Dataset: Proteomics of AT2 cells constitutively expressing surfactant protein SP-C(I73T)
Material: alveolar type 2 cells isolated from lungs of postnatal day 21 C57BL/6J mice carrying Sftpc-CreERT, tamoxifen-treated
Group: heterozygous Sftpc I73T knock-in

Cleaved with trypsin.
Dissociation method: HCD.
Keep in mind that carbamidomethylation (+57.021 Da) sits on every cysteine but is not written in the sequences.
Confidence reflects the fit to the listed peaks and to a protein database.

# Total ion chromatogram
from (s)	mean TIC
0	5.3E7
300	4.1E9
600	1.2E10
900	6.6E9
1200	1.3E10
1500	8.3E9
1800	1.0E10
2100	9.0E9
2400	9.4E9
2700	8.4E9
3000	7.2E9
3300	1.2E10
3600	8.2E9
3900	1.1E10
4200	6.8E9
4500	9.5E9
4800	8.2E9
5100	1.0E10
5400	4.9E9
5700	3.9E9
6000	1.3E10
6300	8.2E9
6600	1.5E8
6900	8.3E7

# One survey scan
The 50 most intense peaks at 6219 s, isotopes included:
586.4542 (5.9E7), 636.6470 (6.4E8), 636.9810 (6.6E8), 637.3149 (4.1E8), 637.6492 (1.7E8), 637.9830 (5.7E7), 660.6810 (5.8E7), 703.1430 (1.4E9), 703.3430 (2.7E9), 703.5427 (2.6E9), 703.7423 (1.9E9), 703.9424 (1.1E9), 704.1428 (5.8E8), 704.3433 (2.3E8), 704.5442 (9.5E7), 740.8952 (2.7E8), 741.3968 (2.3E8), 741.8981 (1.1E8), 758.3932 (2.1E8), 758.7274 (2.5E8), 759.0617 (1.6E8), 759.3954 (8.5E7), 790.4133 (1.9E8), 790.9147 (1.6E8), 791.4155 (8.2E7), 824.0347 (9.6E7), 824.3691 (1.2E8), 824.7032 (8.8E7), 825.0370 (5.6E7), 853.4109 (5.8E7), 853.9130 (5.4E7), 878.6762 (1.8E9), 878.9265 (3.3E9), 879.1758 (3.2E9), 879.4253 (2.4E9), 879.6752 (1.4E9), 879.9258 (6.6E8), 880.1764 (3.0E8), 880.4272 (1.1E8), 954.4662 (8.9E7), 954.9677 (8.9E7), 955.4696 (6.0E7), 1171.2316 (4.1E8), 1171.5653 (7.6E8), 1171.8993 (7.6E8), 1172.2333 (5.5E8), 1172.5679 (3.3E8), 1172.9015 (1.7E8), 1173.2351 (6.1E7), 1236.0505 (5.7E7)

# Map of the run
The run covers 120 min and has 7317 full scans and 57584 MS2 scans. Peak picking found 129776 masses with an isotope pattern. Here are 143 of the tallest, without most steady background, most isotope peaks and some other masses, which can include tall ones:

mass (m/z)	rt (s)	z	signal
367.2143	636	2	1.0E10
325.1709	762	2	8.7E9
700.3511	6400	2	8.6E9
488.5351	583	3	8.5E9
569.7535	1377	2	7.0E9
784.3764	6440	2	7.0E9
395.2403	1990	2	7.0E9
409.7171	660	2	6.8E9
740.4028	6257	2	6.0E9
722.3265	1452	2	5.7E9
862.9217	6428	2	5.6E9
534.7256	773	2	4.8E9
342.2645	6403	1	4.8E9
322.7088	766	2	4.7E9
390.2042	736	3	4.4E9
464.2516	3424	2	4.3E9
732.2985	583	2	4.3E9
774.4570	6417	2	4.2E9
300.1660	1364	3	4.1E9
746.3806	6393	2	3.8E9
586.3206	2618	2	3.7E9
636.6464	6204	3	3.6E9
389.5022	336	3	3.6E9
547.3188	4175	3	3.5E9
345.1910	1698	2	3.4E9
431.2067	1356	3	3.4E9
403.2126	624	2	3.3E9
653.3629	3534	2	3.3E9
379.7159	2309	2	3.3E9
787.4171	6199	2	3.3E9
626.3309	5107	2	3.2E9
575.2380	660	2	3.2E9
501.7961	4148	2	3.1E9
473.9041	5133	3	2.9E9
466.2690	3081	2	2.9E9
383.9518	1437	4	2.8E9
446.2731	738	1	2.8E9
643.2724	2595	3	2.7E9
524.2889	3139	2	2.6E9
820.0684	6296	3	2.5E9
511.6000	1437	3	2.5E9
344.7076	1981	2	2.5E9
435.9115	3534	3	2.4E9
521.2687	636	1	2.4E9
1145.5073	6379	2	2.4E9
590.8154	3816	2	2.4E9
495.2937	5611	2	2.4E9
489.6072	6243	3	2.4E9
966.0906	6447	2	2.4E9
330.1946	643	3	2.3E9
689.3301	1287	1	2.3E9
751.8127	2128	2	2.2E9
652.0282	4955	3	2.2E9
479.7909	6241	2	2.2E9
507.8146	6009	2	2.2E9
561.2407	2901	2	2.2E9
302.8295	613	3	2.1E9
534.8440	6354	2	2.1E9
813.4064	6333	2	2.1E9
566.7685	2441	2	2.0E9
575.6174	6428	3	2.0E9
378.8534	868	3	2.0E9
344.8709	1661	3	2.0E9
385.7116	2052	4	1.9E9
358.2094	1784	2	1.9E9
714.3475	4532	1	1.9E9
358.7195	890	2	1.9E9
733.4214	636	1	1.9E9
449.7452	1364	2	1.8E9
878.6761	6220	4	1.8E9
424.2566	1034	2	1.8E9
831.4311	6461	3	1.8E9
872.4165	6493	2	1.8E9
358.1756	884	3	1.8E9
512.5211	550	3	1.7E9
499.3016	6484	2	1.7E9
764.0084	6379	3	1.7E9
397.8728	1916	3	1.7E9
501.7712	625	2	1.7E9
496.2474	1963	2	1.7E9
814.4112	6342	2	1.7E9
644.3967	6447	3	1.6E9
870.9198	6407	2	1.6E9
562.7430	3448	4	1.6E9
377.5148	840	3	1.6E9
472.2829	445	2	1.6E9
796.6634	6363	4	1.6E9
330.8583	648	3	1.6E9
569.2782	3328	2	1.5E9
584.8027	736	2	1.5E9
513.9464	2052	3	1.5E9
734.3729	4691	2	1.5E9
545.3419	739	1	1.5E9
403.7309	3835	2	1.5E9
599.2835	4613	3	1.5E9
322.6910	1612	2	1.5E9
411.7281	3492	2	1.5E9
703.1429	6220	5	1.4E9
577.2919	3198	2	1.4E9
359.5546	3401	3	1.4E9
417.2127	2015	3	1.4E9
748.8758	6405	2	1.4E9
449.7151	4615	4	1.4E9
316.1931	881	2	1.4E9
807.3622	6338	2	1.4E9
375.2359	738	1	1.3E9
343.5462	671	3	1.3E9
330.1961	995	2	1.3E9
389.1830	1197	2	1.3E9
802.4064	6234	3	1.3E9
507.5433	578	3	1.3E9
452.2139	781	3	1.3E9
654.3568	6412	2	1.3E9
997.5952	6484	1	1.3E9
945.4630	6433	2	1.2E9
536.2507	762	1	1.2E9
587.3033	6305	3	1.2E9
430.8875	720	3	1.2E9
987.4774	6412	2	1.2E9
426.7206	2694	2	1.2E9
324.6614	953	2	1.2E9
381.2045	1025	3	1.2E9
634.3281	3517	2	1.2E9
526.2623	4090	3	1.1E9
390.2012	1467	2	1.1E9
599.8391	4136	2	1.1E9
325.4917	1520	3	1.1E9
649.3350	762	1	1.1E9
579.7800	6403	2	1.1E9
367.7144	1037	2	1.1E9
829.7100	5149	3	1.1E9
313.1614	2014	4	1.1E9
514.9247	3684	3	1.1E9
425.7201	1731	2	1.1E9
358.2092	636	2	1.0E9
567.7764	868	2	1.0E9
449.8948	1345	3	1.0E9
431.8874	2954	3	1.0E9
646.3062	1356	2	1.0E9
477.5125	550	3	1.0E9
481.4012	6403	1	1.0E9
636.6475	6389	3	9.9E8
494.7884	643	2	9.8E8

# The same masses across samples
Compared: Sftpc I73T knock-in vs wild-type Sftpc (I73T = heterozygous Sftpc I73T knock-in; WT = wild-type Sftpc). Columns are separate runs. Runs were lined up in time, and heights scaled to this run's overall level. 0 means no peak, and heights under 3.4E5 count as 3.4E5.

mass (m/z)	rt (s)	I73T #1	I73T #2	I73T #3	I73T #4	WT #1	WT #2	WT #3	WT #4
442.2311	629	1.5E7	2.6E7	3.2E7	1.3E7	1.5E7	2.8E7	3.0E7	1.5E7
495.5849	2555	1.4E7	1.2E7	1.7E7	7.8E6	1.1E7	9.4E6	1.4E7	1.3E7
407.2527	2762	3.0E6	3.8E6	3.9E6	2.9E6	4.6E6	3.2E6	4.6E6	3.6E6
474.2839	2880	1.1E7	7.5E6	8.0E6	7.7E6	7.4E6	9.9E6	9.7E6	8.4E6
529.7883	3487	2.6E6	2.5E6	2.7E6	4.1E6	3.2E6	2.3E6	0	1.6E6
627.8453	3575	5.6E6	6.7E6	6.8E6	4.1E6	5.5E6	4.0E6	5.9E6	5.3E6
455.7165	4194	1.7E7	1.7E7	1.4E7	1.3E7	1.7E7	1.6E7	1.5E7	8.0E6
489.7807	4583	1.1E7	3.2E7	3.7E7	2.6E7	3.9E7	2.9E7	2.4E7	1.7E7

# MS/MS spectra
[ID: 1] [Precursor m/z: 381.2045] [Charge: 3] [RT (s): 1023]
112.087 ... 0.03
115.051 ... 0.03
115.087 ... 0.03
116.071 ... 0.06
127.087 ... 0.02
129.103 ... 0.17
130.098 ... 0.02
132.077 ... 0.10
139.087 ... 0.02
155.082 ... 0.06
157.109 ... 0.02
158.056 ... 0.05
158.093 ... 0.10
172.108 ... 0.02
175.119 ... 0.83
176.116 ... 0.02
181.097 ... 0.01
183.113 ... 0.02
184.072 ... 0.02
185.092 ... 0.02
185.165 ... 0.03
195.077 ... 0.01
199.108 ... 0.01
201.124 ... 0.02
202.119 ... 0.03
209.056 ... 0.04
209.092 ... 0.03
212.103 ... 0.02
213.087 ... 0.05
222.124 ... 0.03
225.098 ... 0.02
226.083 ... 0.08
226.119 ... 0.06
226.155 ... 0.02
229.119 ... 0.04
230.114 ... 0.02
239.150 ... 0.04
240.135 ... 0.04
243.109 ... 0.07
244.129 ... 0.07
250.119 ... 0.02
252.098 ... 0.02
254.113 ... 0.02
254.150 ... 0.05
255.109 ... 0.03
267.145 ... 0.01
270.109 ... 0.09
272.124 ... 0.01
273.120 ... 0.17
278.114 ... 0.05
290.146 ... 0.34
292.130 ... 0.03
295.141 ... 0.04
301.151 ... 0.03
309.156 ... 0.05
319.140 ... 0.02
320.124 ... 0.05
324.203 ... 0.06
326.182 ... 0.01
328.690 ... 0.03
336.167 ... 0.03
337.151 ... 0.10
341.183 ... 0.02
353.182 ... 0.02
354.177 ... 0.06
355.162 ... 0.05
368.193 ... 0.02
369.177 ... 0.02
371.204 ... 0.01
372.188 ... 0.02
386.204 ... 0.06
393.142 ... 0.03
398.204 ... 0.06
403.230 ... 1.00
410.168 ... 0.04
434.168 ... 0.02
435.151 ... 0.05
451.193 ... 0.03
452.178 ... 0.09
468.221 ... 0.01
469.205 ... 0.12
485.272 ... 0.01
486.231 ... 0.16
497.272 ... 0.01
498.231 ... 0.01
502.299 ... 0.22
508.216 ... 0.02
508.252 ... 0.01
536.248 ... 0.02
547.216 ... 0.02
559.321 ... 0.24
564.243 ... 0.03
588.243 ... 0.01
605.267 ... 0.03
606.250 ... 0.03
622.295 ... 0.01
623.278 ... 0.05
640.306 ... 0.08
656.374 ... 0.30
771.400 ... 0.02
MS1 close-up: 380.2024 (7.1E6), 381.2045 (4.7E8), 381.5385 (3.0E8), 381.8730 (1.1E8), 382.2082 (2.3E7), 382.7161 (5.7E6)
Peptide: NQKDPGVLDR [99%]
Peak annotations: 403.230 = y3, 175.119 = y1, 290.146 = y2, 656.374 = y6, 559.321 = y5, 502.299 = y4, 273.120 = y2-NH3, 486.231 = b4, 469.205 = b4-NH3, 158.093 = y1-NH3, 270.109 = int. DPG, 226.083 = b2-NH3, 640.306 = b6, 243.109 = b2, 244.129 = int. KD, 386.204 = y7²⁺, 155.082 = int. PG, 398.204 = int. KDPG, 354.177 = b3-NH3, 254.150 = int. PGV, 623.278 = b6-NH3, 213.087 = int. DP, 229.119 = int. LD, 328.690 = y6²⁺, 202.119 = y3²⁺, 112.087 = imm(R-NH3), 369.177 = int. DPGV, 771.400 = y7, 127.087 = int. PG-CO, 341.183 = int. KDP, 185.092 = int. DP-CO, 157.109 = y1-H2O, 201.124 = int. LD-CO, 372.188 = int. QKD, 225.098 = b2-H2O, 485.272 = y4-NH3, 468.221 = b4-H2O, 622.295 = b6-H2O, 371.204 = b3

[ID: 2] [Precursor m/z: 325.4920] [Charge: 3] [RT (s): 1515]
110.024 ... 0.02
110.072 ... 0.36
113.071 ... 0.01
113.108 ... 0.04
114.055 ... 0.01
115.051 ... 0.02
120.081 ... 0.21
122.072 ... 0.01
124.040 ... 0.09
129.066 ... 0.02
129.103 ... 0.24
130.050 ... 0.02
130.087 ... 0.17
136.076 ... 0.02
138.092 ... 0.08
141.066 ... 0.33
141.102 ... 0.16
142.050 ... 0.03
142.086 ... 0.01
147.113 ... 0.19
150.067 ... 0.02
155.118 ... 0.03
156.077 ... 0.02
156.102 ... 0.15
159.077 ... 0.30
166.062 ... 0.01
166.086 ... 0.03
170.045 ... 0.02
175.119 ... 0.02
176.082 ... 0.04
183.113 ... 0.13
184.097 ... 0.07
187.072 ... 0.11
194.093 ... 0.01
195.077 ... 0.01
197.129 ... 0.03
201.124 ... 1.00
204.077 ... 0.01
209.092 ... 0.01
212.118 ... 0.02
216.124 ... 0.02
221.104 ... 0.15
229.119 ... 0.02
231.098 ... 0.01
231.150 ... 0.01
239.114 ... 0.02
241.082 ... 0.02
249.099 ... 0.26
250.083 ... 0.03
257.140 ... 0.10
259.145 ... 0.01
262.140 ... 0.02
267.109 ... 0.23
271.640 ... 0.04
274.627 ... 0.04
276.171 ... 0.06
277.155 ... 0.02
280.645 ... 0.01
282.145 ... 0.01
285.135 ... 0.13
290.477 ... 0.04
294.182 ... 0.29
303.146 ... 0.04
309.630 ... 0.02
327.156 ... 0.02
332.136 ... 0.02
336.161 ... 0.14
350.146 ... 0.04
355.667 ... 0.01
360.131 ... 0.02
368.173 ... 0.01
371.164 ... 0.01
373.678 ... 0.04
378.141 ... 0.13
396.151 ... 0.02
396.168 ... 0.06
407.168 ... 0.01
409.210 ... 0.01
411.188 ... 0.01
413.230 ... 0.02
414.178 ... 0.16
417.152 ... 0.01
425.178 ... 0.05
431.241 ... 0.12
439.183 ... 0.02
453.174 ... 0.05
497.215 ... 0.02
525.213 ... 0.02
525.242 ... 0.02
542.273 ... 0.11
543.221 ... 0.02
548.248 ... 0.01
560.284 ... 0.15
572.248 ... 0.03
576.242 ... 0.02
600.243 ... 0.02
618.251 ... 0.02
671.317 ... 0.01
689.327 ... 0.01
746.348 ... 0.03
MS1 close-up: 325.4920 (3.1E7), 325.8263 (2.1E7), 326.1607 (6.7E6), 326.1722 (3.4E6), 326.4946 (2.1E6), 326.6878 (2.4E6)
Peptide: DLGEEHFK [99%]
Peak annotations: 201.124 = a2, 110.072 = imm(H), 159.077 = int. GE-CO, 294.182 = y2, 249.099 = int. EH-H2O, 129.103 = y1-H2O, 267.109 = int. EH, 120.081 = imm(F), 147.113 = y1, 130.087 = y1-NH3, 414.178 = int. EHF, 560.284 = y4, 336.161 = y5-H2O²⁺, 285.135 = int. HF, 378.141 = int. EEH-H2O, 431.241 = y3, 187.072 = int. GE, 542.273 = y4-H2O, 257.140 = int. HF-CO, 396.168 = int. EHF-H2O, 276.171 = y2-H2O, 453.174 = int. GEEH, 373.678 = y6²⁺, 271.640 = y4-H2O²⁺, 746.348 = y6, 396.151 = int. EEH, 216.124 = y3²⁺, 239.114 = int. EH-CO, 543.221 = int. EEHF, 229.119 = b2, 413.230 = y3-H2O, 277.155 = y2-NH3, 671.317 = y5-H2O, 689.327 = y5, 280.645 = y4²⁺

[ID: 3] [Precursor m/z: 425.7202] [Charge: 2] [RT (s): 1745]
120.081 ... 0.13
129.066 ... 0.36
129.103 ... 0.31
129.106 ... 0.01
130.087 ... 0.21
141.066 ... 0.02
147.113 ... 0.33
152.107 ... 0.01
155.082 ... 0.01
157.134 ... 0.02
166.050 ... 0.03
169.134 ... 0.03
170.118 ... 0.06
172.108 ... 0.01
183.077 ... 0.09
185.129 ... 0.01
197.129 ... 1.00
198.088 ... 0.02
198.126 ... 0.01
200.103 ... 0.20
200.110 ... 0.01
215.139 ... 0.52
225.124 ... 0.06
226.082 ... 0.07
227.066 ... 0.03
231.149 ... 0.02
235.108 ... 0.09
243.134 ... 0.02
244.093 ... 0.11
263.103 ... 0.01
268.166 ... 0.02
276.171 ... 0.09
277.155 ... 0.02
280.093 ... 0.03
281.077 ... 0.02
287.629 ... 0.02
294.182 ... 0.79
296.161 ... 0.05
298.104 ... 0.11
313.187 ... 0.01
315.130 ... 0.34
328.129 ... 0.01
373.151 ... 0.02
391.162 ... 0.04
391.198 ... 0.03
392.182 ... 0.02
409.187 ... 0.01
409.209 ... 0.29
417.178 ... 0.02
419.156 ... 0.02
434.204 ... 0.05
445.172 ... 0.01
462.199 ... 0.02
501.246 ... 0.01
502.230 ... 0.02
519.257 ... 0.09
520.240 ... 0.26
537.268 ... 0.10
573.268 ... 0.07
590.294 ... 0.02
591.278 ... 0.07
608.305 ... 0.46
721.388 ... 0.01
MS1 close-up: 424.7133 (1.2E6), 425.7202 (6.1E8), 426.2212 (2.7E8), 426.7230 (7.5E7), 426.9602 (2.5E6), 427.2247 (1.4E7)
Peptide: EIAQDFK [99%]
Peak annotations: 294.182 = y2, 215.139 = a2, 608.305 = y5, 315.130 = int. AQD, 147.113 = y1, 129.103 = y1-H2O, 409.209 = y3, 520.240 = y4-NH3, 130.087 = y1-NH3, 200.103 = int. AQ, 120.081 = imm(F), 244.093 = int. QD, 537.268 = y4, 519.257 = y4-H2O, 276.171 = y2-H2O, 235.108 = int. DF-CO, 591.278 = y5-NH3, 225.124 = b2-H2O, 296.161 = b3-H2O, 391.162 = int. QDF, 391.198 = y3-H2O, 392.182 = y3-NH3, 277.155 = y2-NH3, 462.199 = int. AQDF, 243.134 = b2, 157.134 = int. IA-CO, 590.294 = y5-H2O, 721.388 = y6, 185.129 = int. IA, 263.103 = int. DF, 313.187 = int. IAQ, 172.108 = int. AQ-CO

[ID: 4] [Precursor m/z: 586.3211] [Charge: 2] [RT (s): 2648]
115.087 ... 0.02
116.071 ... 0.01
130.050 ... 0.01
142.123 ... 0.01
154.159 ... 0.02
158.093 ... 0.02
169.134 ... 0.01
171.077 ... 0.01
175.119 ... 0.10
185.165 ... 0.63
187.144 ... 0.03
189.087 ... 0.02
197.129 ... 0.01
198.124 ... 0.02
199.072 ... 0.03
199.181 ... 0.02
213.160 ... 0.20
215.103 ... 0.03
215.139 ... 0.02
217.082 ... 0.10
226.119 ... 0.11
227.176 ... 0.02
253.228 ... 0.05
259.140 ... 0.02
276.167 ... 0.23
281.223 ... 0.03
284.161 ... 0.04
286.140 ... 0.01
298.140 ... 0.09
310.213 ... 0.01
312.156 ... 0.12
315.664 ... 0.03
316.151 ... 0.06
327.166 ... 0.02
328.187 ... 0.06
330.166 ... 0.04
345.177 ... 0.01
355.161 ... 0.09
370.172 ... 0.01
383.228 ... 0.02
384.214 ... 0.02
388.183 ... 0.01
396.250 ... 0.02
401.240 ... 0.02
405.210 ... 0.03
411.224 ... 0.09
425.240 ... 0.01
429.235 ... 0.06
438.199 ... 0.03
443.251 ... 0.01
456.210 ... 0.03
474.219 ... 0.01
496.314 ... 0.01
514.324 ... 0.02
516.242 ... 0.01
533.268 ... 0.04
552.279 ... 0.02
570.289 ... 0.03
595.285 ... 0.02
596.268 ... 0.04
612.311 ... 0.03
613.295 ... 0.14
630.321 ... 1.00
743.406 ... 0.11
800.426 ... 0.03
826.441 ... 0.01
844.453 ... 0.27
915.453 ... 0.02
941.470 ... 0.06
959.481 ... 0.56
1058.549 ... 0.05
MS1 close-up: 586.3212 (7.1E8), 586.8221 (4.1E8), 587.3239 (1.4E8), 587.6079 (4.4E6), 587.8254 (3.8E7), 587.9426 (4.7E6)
Peptide: LVDTLPQETR [99%]
Peak annotations: 630.321 = y5, 185.165 = a2, 959.481 = y8, 844.453 = y7, 276.167 = y2, 213.160 = b2, 613.295 = y5-NH3, 312.156 = int. DTL-H2O, 743.406 = y6, 226.119 = int. PQ, 175.119 = y1, 217.082 = int. DT, 298.140 = int. VDT-H2O, 355.161 = int. PQE, 411.224 = b4-H2O, 328.187 = b3, 316.151 = int. VDT, 941.470 = y8-H2O, 429.235 = b4, 1058.549 = y9, 330.166 = int. DTL, 533.268 = y4, 199.072 = int. DT-H2O, 405.210 = y3, 187.144 = int. TL-CO, 215.103 = int. VD, 456.210 = int. PQET, 315.664 = y5²⁺, 612.311 = y5-H2O, 259.140 = y2-NH3, 198.124 = int. PQ-CO, 158.093 = y1-NH3, 215.139 = int. TL, 189.087 = int. DT-CO, 401.240 = a4, 197.129 = int. TL-H2O, 388.183 = y3-NH3, 516.242 = y4-NH3, 826.441 = y7-H2O

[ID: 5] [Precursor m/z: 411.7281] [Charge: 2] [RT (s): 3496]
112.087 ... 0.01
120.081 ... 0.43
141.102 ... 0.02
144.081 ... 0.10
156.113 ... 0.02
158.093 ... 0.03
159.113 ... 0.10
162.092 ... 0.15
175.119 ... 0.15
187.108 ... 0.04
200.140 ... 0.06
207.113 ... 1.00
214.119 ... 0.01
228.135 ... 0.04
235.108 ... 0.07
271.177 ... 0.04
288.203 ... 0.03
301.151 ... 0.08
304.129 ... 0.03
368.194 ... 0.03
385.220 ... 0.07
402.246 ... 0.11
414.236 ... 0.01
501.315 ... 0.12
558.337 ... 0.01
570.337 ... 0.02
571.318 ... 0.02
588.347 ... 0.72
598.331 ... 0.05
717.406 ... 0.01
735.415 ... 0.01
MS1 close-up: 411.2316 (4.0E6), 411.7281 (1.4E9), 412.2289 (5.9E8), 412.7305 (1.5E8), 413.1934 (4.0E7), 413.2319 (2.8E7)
Peptide: SFSVNLR [99%]
Peak annotations: 207.113 = a2, 588.347 = y5, 120.081 = imm(F), 175.119 = y1, 501.315 = y4, 402.246 = y3, 159.113 = int. SV-CO, 301.151 = int. SVN, 385.220 = y3-NH3, 235.108 = b2, 200.140 = int. NL-CO, 228.135 = int. NL, 271.177 = y2-NH3, 187.108 = int. SV, 288.203 = y2, 158.093 = y1-NH3, 304.129 = b3-H2O, 571.318 = y5-NH3, 570.337 = y5-H2O, 735.415 = y6, 214.119 = int. VN, 112.087 = imm(R-NH3), 414.236 = int. SVNL, 717.406 = y6-H2O

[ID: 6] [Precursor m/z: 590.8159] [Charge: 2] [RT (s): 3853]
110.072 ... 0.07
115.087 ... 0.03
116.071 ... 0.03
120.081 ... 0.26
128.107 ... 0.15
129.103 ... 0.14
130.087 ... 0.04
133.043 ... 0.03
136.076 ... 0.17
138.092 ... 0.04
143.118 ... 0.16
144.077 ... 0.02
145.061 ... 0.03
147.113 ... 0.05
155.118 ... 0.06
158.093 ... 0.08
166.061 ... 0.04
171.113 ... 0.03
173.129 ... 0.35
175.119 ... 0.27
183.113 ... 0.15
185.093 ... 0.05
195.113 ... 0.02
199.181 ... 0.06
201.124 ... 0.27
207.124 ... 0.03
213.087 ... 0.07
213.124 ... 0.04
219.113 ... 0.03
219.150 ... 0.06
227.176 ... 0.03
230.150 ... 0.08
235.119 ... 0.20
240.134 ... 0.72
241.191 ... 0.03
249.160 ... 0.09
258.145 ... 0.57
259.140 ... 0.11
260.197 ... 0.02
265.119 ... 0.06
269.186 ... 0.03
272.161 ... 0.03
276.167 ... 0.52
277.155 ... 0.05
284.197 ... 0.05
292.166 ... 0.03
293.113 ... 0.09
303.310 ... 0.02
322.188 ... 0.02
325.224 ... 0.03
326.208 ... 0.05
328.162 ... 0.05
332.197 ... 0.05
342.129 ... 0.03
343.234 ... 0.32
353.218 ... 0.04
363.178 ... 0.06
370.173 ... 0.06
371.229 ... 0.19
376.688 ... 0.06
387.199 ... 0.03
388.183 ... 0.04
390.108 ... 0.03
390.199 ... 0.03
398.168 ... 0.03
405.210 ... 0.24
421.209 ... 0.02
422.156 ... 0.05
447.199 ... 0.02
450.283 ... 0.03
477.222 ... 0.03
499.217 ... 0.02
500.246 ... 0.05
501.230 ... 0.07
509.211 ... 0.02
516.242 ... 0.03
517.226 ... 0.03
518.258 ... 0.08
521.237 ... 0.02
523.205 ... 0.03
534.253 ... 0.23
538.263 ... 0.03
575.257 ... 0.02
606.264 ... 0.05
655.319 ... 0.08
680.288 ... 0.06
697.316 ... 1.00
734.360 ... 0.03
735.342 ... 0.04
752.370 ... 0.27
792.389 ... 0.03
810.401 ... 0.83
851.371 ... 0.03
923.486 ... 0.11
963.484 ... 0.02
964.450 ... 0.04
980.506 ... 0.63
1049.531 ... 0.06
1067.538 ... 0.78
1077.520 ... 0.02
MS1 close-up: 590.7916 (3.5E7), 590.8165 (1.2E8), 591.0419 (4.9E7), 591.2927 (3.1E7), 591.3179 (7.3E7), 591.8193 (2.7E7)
Peptide: ISGLIYEETR [99%]
Peak annotations: 697.316 = y5, 810.401 = y6, 1067.538 = y9, 240.134 = b3-H2O, 980.506 = y8, 258.145 = b3, 276.167 = y2, 173.129 = a2, 343.234 = a4, 201.124 = b2, 175.119 = y1, 405.210 = y3, 534.253 = y4, 371.229 = b4, 136.076 = imm(Y), 143.118 = int. GL-CO, 183.113 = b2-H2O, 259.140 = y2-NH3, 923.486 = y7, 293.113 = int. YE, 249.160 = int. IY-CO, 230.150 = a3, 158.093 = y1-NH3, 1049.531 = y9-H2O, 199.181 = int. LI-CO, 680.288 = y5-NH3, 265.119 = int. YE-CO, 284.197 = int. GLI, 422.156 = int. YEE, 277.155 = int. IY, 388.183 = y3-NH3, 353.218 = b4-H2O, 517.226 = y4-NH3, 792.389 = y6-H2O, 171.113 = int. GL, 145.061 = int. SG, 516.242 = y4-H2O, 227.176 = int. LI, 523.205 = int. YEET, 387.199 = y3-H2O, 963.484 = y8-NH3
Probably mixed in: VTGLYKDNCVFVPDPHQNEK (4+), giving 147.113 = y1, 390.199 = y3, 518.258 = y4, 655.319 = y5, 752.370 = y6, 964.450 = y8

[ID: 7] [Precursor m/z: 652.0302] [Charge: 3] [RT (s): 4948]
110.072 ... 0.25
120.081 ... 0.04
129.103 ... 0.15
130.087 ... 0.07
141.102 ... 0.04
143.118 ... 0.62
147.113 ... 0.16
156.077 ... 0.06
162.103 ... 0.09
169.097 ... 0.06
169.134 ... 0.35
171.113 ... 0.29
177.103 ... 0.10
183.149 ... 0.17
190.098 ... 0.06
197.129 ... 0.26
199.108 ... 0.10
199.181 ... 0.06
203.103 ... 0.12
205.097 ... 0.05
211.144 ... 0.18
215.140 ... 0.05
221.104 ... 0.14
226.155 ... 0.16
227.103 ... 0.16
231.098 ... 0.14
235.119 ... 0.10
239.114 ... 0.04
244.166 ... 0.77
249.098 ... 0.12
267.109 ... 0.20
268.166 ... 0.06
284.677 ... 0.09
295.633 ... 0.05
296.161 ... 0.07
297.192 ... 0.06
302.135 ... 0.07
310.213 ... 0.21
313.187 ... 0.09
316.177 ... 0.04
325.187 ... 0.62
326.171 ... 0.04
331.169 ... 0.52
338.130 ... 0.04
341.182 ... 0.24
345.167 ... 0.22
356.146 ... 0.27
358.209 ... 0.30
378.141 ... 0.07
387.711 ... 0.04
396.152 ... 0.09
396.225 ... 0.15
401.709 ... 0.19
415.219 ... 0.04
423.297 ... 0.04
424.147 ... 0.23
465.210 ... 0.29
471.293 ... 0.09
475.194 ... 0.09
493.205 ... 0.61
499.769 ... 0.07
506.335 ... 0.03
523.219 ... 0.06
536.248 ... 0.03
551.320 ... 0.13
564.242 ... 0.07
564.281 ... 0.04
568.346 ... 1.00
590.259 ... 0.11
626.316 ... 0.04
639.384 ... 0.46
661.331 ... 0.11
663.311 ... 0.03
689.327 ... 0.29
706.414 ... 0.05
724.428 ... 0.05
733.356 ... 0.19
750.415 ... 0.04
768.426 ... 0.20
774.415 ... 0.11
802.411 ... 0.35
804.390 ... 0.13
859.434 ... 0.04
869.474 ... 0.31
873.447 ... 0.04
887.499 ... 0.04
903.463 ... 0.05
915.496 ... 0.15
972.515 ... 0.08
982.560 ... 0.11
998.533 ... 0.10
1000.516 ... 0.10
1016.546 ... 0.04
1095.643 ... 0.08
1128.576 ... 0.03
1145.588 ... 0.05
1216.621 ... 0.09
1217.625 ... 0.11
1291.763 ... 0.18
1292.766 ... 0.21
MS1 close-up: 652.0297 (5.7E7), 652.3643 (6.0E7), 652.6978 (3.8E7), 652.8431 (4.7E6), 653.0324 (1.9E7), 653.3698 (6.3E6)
Peptide: VAPEEHPVLLTEAPLNPK [99%]
Peak annotations: 568.346 = y5, 244.166 = y2, 143.118 = a2, 325.187 = int. PLN, 493.205 = int. PEEH, 639.384 = y6, 869.474 = y8, 358.209 = y3, 171.113 = b2, 689.327 = int. PEEHPV, 356.146 = int. PEE, 110.072 = imm(H), 341.182 = y3-NH3, 310.213 = int. PVL, 1292.766 = y12 isotope, 768.426 = y7, 1291.763 = y12, 147.113 = y1, 226.155 = y2-H2O, 129.103 = y1-H2O, 396.225 = int. APLN, 551.320 = y5-NH3, 982.560 = y9, 590.259 = int. PEEHP, 396.152 = int. EEH, 471.293 = y4, 284.677 = y5²⁺, 1095.643 = y10, 972.515 = b9, 130.087 = y1-NH3, 302.135 = int. TEA, 378.141 = int. EEH-H2O, 268.166 = b3, 859.434 = b8, 423.297 = int. PVLL, 415.219 = int. LTEA, 750.415 = y7-H2O, 663.311 = b6

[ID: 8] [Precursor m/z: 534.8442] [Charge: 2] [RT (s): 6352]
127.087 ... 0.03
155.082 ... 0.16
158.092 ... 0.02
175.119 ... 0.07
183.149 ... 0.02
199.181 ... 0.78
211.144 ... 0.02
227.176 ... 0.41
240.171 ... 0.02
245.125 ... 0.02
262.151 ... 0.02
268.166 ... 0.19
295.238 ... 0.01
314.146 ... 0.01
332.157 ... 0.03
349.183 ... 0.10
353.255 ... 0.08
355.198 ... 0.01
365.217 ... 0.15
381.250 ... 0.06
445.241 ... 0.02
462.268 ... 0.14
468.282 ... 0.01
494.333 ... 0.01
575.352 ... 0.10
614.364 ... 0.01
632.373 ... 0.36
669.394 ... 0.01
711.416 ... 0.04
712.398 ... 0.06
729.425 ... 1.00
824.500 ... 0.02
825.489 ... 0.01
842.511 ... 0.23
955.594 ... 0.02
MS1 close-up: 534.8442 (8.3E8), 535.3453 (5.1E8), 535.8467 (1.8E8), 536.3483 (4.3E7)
Peptide: LILPGLISSR [99%]
Peak annotations: 729.425 = y7, 199.181 = a2, 227.176 = b2, 632.373 = y6, 842.511 = y8, 268.166 = int. LPG, 155.082 = int. PG, 365.217 = y7²⁺, 462.268 = y4, 349.183 = y3, 575.352 = y5, 175.119 = y1, 381.250 = int. ILPG, 712.398 = y7-NH3, 711.416 = y7-H2O, 332.157 = y3-NH3, 127.087 = int. PG-CO, 824.500 = y8-H2O, 183.149 = int. LP-CO, 262.151 = y2, 245.125 = y2-NH3, 445.241 = y4-NH3, 211.144 = int. LP, 955.594 = y9, 158.092 = y1-NH3, 468.282 = int. PGLIS, 825.489 = y8-NH3, 494.333 = b5, 614.364 = y6-H2O

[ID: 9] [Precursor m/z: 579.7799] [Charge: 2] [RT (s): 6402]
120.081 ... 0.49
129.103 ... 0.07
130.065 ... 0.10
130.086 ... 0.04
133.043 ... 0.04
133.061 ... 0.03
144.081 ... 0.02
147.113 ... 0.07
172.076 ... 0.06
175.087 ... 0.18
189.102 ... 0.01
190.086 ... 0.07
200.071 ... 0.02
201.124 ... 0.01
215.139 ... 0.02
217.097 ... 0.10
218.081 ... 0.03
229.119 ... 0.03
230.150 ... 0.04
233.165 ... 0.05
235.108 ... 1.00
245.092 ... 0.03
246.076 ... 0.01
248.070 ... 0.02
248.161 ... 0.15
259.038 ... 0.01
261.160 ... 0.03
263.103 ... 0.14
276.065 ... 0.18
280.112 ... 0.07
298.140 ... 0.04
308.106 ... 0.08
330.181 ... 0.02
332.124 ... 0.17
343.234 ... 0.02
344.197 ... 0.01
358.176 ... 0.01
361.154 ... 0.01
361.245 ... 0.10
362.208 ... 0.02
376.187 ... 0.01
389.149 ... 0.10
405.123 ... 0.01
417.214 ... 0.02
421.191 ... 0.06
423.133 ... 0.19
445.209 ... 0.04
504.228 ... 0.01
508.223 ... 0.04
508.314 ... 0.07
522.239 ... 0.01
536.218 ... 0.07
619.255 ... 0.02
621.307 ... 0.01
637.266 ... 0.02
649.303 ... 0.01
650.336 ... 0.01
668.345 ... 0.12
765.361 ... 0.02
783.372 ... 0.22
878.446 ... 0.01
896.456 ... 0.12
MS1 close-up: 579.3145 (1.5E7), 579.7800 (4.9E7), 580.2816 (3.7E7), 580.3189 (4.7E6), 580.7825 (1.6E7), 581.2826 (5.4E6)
Peptide: DFIDCFLTK [99%]
Peak annotations: 235.108 = a2, 120.081 = imm(F), 783.372 = y6, 423.133 = int. DCF, 276.065 = int. DC, 248.161 = y2, 263.103 = b2, 668.345 = y5, 896.456 = y7, 361.245 = y3, 389.149 = int. IDC, 308.106 = int. CF, 536.218 = int. FIDC, 280.112 = int. CF-CO, 147.113 = y1, 508.314 = y4, 129.103 = y1-H2O, 421.191 = int. CFL, 233.165 = int. FI-CO, 130.086 = y1-NH3, 230.150 = y2-H2O, 133.043 = imm(C(cam)), 245.092 = b2-H2O, 261.160 = int. FI, 229.119 = int. ID, 215.139 = int. LT, 362.208 = int. FLT, 765.361 = y6-H2O, 343.234 = y3-H2O, 248.070 = int. DC-CO, 522.239 = int. CFLT, 201.124 = int. ID-CO, 878.446 = y7-H2O, 650.336 = y5-H2O, 358.176 = b3-H2O, 344.197 = int. FLT-H2O, 376.187 = b3

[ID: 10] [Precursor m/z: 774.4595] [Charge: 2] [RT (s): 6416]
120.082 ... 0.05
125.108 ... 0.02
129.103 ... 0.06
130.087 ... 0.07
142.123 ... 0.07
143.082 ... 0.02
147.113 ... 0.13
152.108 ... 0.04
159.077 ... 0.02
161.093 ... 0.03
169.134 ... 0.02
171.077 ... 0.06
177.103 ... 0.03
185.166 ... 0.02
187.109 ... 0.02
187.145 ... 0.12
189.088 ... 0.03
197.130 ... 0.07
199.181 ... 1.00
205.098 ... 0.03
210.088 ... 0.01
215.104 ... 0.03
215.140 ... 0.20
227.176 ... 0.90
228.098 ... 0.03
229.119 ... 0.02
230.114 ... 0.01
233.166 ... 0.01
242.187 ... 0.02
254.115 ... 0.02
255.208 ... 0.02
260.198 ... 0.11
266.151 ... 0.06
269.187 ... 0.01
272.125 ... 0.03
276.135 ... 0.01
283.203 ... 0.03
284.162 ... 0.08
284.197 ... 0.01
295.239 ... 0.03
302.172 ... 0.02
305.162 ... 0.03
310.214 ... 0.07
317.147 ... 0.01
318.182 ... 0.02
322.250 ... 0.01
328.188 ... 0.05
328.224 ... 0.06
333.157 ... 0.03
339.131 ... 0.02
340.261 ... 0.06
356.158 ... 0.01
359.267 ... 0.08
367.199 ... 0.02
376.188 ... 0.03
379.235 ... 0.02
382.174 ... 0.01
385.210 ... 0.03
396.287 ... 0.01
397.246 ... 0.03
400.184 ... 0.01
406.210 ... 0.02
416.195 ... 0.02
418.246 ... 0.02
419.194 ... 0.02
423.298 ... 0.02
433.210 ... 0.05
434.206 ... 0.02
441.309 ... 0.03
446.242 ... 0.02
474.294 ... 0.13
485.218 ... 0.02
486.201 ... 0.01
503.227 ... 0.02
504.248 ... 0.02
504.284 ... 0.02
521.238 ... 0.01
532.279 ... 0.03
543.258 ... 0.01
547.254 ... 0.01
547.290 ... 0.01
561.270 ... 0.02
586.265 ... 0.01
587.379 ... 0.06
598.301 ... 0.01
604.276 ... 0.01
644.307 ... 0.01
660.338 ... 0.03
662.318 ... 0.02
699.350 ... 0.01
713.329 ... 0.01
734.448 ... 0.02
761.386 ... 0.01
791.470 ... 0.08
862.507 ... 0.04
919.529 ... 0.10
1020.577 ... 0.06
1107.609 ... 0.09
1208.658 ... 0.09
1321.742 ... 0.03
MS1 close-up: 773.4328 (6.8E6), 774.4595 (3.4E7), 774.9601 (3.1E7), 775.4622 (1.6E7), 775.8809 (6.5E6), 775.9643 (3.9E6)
Peptide: LLLTSTGAGFIDVIK [99%]
Peak annotations: 199.181 = a2, 227.176 = b2, 215.140 = int. LT, 474.294 = y4, 147.113 = y1, 187.145 = int. LT-CO, 260.198 = y2, 919.529 = y9, 1107.609 = y11, 1208.658 = y12, 284.162 = int. LTS-H2O, 359.267 = y3, 791.470 = y7, 130.087 = y1-NH3, 310.214 = int. LLT-H2O, 197.130 = int. LT-H2O, 340.261 = b3, 171.077 = int. TS-H2O, 587.379 = y5, 328.224 = int. LLT, 1020.577 = y10, 129.103 = y1-H2O, 120.082 = imm(F), 433.210 = int. GFID, 328.188 = int. IDV, 862.507 = y8, 1321.742 = y13, 376.188 = int. FID, 333.157 = int. GAGF, 215.104 = int. DV, 441.309 = b4, 177.103 = int. GF-CO, 161.093 = int. TS-CO, 205.098 = int. GF, 189.088 = int. TS, 734.448 = y6, 302.172 = int. LTS, 318.182 = int. GFI, 187.109 = int. DV-CO, 423.298 = b4-H2O, 229.119 = int. ID, 242.187 = y2-H2O, 159.077 = int. TG, 276.135 = int. AGF, 230.114 = int. TGA, 322.250 = b3-H2O, 317.147 = int. STGA

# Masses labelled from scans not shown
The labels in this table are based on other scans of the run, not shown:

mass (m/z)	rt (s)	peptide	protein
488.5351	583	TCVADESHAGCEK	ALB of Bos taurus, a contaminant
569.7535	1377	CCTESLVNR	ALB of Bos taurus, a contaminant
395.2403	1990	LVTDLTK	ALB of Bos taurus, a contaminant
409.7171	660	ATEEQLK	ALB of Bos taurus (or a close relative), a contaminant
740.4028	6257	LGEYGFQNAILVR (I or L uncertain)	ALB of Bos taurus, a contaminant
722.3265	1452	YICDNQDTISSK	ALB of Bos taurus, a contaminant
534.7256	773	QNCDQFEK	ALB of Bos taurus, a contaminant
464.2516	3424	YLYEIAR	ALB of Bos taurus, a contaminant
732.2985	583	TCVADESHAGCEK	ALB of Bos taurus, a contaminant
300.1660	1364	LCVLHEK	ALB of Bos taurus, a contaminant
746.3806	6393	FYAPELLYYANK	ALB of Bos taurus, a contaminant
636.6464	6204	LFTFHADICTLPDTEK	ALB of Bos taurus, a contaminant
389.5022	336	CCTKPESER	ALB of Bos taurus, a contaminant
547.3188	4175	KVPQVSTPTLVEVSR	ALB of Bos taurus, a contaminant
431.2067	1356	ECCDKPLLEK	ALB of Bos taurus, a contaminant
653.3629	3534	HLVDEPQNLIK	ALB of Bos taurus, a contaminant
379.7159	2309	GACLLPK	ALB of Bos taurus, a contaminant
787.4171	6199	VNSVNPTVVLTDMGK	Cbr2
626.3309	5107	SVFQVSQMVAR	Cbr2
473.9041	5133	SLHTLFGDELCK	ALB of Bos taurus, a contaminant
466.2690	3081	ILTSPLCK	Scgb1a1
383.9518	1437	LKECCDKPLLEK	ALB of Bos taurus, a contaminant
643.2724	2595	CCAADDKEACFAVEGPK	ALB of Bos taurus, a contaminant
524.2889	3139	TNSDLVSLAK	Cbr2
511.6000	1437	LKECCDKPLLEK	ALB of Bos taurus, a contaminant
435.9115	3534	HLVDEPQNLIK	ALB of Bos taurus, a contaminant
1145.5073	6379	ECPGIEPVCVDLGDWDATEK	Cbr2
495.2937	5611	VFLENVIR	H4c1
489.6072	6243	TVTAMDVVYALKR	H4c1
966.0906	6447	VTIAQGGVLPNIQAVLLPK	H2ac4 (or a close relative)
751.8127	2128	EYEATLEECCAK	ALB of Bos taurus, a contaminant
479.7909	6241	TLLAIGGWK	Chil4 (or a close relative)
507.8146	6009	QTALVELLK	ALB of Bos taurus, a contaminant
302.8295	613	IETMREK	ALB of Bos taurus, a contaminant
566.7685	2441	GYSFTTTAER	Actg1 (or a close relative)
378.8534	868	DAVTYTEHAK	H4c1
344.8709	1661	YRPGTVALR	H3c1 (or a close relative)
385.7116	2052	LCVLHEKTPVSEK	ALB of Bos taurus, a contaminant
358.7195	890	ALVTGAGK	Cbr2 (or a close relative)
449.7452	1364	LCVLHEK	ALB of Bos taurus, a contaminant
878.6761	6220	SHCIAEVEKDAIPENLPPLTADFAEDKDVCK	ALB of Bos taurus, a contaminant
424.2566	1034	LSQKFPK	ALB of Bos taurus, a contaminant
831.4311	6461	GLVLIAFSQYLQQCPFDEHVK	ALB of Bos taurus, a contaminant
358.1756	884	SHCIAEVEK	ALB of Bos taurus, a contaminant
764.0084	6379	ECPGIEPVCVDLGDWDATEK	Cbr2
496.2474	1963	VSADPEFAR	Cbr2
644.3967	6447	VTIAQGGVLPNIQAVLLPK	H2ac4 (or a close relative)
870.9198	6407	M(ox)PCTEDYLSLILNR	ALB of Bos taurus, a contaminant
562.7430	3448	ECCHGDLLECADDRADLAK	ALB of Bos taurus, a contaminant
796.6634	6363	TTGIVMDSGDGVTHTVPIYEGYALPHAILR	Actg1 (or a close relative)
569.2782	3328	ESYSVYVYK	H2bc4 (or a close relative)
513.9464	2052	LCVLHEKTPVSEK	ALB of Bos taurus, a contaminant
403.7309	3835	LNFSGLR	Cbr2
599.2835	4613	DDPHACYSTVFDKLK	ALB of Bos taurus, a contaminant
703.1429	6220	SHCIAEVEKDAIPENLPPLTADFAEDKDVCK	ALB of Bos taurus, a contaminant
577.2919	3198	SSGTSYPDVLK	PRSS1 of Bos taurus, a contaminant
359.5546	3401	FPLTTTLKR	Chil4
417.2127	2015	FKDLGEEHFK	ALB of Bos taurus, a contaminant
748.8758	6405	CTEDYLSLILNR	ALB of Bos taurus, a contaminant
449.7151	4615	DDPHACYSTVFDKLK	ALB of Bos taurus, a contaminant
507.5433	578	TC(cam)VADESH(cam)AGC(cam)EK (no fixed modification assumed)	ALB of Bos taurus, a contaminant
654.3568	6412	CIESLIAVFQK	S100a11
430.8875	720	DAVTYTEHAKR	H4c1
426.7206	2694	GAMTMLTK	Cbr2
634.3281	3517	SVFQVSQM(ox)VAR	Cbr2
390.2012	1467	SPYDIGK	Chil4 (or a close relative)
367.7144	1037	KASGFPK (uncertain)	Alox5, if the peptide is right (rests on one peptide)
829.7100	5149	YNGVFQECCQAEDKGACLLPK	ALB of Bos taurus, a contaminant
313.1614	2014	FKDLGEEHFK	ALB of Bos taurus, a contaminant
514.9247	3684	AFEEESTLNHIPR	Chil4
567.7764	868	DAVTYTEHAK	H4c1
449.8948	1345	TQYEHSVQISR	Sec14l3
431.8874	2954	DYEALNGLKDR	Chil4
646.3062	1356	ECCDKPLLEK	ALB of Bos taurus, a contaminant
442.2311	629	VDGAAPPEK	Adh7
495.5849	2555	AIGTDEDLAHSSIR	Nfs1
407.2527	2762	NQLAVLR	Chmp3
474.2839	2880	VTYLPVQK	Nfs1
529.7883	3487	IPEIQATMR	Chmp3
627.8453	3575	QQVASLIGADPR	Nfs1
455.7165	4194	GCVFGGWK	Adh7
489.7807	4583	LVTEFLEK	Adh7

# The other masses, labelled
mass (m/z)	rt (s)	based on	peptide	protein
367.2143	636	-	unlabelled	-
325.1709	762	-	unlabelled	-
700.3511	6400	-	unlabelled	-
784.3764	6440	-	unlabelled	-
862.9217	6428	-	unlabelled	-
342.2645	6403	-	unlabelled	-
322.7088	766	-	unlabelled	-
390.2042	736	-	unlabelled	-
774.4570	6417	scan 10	LLLTSTGAGFIDVIK	Chil4
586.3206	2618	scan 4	LVDTLPQETR	Scgb1a1
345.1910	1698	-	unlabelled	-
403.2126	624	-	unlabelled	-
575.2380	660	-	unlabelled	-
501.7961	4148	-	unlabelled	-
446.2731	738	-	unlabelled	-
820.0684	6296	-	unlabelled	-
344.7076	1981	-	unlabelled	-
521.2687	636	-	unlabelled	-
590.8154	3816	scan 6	ISGLIYEETR	H4c1
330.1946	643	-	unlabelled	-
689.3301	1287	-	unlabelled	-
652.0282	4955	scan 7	VAPEEHPVLLTEAPLNPK	Actg1 (or a close relative)
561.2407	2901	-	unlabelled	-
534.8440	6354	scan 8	LILPGLISSR	Selenbp1 (or a close relative)
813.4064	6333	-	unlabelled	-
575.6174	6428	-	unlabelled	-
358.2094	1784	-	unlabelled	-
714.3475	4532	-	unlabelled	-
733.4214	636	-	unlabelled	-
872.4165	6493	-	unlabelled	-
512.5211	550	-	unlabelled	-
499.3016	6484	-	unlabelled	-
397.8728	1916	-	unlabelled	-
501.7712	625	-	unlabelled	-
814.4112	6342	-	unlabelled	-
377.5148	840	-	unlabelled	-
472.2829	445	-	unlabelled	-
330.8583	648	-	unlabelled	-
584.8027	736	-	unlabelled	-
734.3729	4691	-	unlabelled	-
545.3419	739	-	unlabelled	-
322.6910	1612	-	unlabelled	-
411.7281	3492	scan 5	SFSVNLR	Cbr2
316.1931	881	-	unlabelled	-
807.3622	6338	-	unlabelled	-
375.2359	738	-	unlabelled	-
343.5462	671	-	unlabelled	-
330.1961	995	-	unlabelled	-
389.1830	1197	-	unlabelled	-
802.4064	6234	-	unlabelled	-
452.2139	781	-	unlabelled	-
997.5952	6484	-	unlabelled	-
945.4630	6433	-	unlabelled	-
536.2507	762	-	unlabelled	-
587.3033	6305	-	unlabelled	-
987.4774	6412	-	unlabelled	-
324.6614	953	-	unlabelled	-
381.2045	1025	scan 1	NQKDPGVLDR	S100a11
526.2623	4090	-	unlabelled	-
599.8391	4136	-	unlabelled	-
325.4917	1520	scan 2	DLGEEHFK	ALB of Bos taurus, a contaminant
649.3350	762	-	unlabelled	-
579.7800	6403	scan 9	DFIDCFLTK	Cyp2f2
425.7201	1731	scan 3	EIAQDFK	H3c1 (or a close relative)
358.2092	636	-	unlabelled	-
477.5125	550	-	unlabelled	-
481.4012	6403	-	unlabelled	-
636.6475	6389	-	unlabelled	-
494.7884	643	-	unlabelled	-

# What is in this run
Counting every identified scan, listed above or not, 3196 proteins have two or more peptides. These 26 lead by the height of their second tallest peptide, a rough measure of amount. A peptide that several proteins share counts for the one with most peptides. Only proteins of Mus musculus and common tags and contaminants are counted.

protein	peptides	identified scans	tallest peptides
Albumin (ALB, P02769, Bos taurus), a common contaminant	225	1491	8.5E9 7.0E9 7.0E9
Carbonyl reductase [NADPH] 2 (Cbr2, P08074)	54	248	3.3E9 3.2E9 2.6E9
Uteroglobin (Scgb1a1, Q06318)	6	24	3.7E9 2.9E9 7.9E8
Histone H2B type 1-C/E/G (H2bc4, Q6ZWY9) (or a close relative)	18	92	3.8E9 2.7E9 1.5E9
Histone H4 (H4c1, P62806)	28	112	2.4E9 2.4E9 2.4E9
Histone H2A type 1-B (H2ac4, C0HKE1) (or a close relative)	17	60	2.7E9 2.4E9 6.7E8
Actin, cytoplasmic 2 (Actg1, P63260)	54	160	2.4E9 2.3E9 2.2E9
Chitinase-like protein 4 (Chil4, Q91Z98)	55	137	4.2E9 2.2E9 1.4E9
Histone H3.1 (H3c1, P68433)	13	48	2.0E9 1.7E9 1.6E9
Serine protease 1 (PRSS1, P00760, Bos taurus), a common contaminant	17	47	1.4E9 1.3E9 9.1E8
Protein S100-A11 (S100a11, P50543)	8	10	1.3E9 1.2E9 1.7E8
Methanethiol oxidase (Selenbp1, P17563)	45	91	2.1E9 9.7E8 4.5E8
Histone H1.4 (H1-4, P43274)	30	53	1.4E9 9.1E8 8.2E8
SEC14-like 3 (S. cerevisiae) (Sec14l3, Q5SQ27)	30	55	1.0E9 8.7E8 7.6E8
Aldehyde dehydrogenase 1A1 (Aldh1a1, P24549)	47	94	7.8E8 6.5E8 5.7E8
Peroxiredoxin-6 (Prdx6, O08709)	28	50	6.5E8 5.8E8 4.8E8
ADP/ATP translocase 2 (Slc25a5, P51881)	31	48	5.6E8 5.3E8 3.9E8
14-3-3 protein epsilon (Ywhae, P62259)	23	35	6.0E8 5.3E8 2.2E8
Keratin, type I cytoskeletal 19 (Krt19, P19001)	40	64	5.6E8 5.1E8 4.0E8
Peptidyl-prolyl cis-trans isomerase A (Ppia, P17742)	17	35	1.1E9 5.1E8 4.9E8
Keratin, type II cytoskeletal 8 (Krt8, P11679)	46	74	6.5E8 5.0E8 3.8E8
Aldehyde dehydrogenase, mitochondrial (Aldh2, P47738)	33	47	7.6E8 4.7E8 4.1E8
Carboxylesterase 1D (Ces1d, Q8VCT4)	33	54	5.3E8 4.3E8 3.8E8
Tubulin alpha-4A chain (Tuba4a, P68368)	30	49	4.4E8 4.3E8 2.8E8
UbiE1 (Tmt1a, Q1XG79)	12	18	4.6E8 4.3E8 1.9E8
Tubulin alpha-1B chain (Tuba1b, P05213) (or a close relative)	2	2	6.1E8 4.2E8

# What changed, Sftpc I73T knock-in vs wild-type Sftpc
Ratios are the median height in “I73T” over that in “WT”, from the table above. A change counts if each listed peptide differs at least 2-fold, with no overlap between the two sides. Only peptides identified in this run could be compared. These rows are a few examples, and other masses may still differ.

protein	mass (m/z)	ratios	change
Charged multivesicular body protein 3 (Chmp3, Q9CQ10)	407.2527, 529.7883	0.83, 1.4	not clearly different
Cysteine desulfurase (Nfs1, Q9Z1J3)	495.5849, 474.2839, 627.8453	1.1, 0.87, 1.1	not clearly different
All-trans-retinol dehydrogenase [NAD(+)] ADH7 (Adh7, Q64437)	455.7165, 442.2311, 489.7807	1, 0.95, 1.1	not clearly different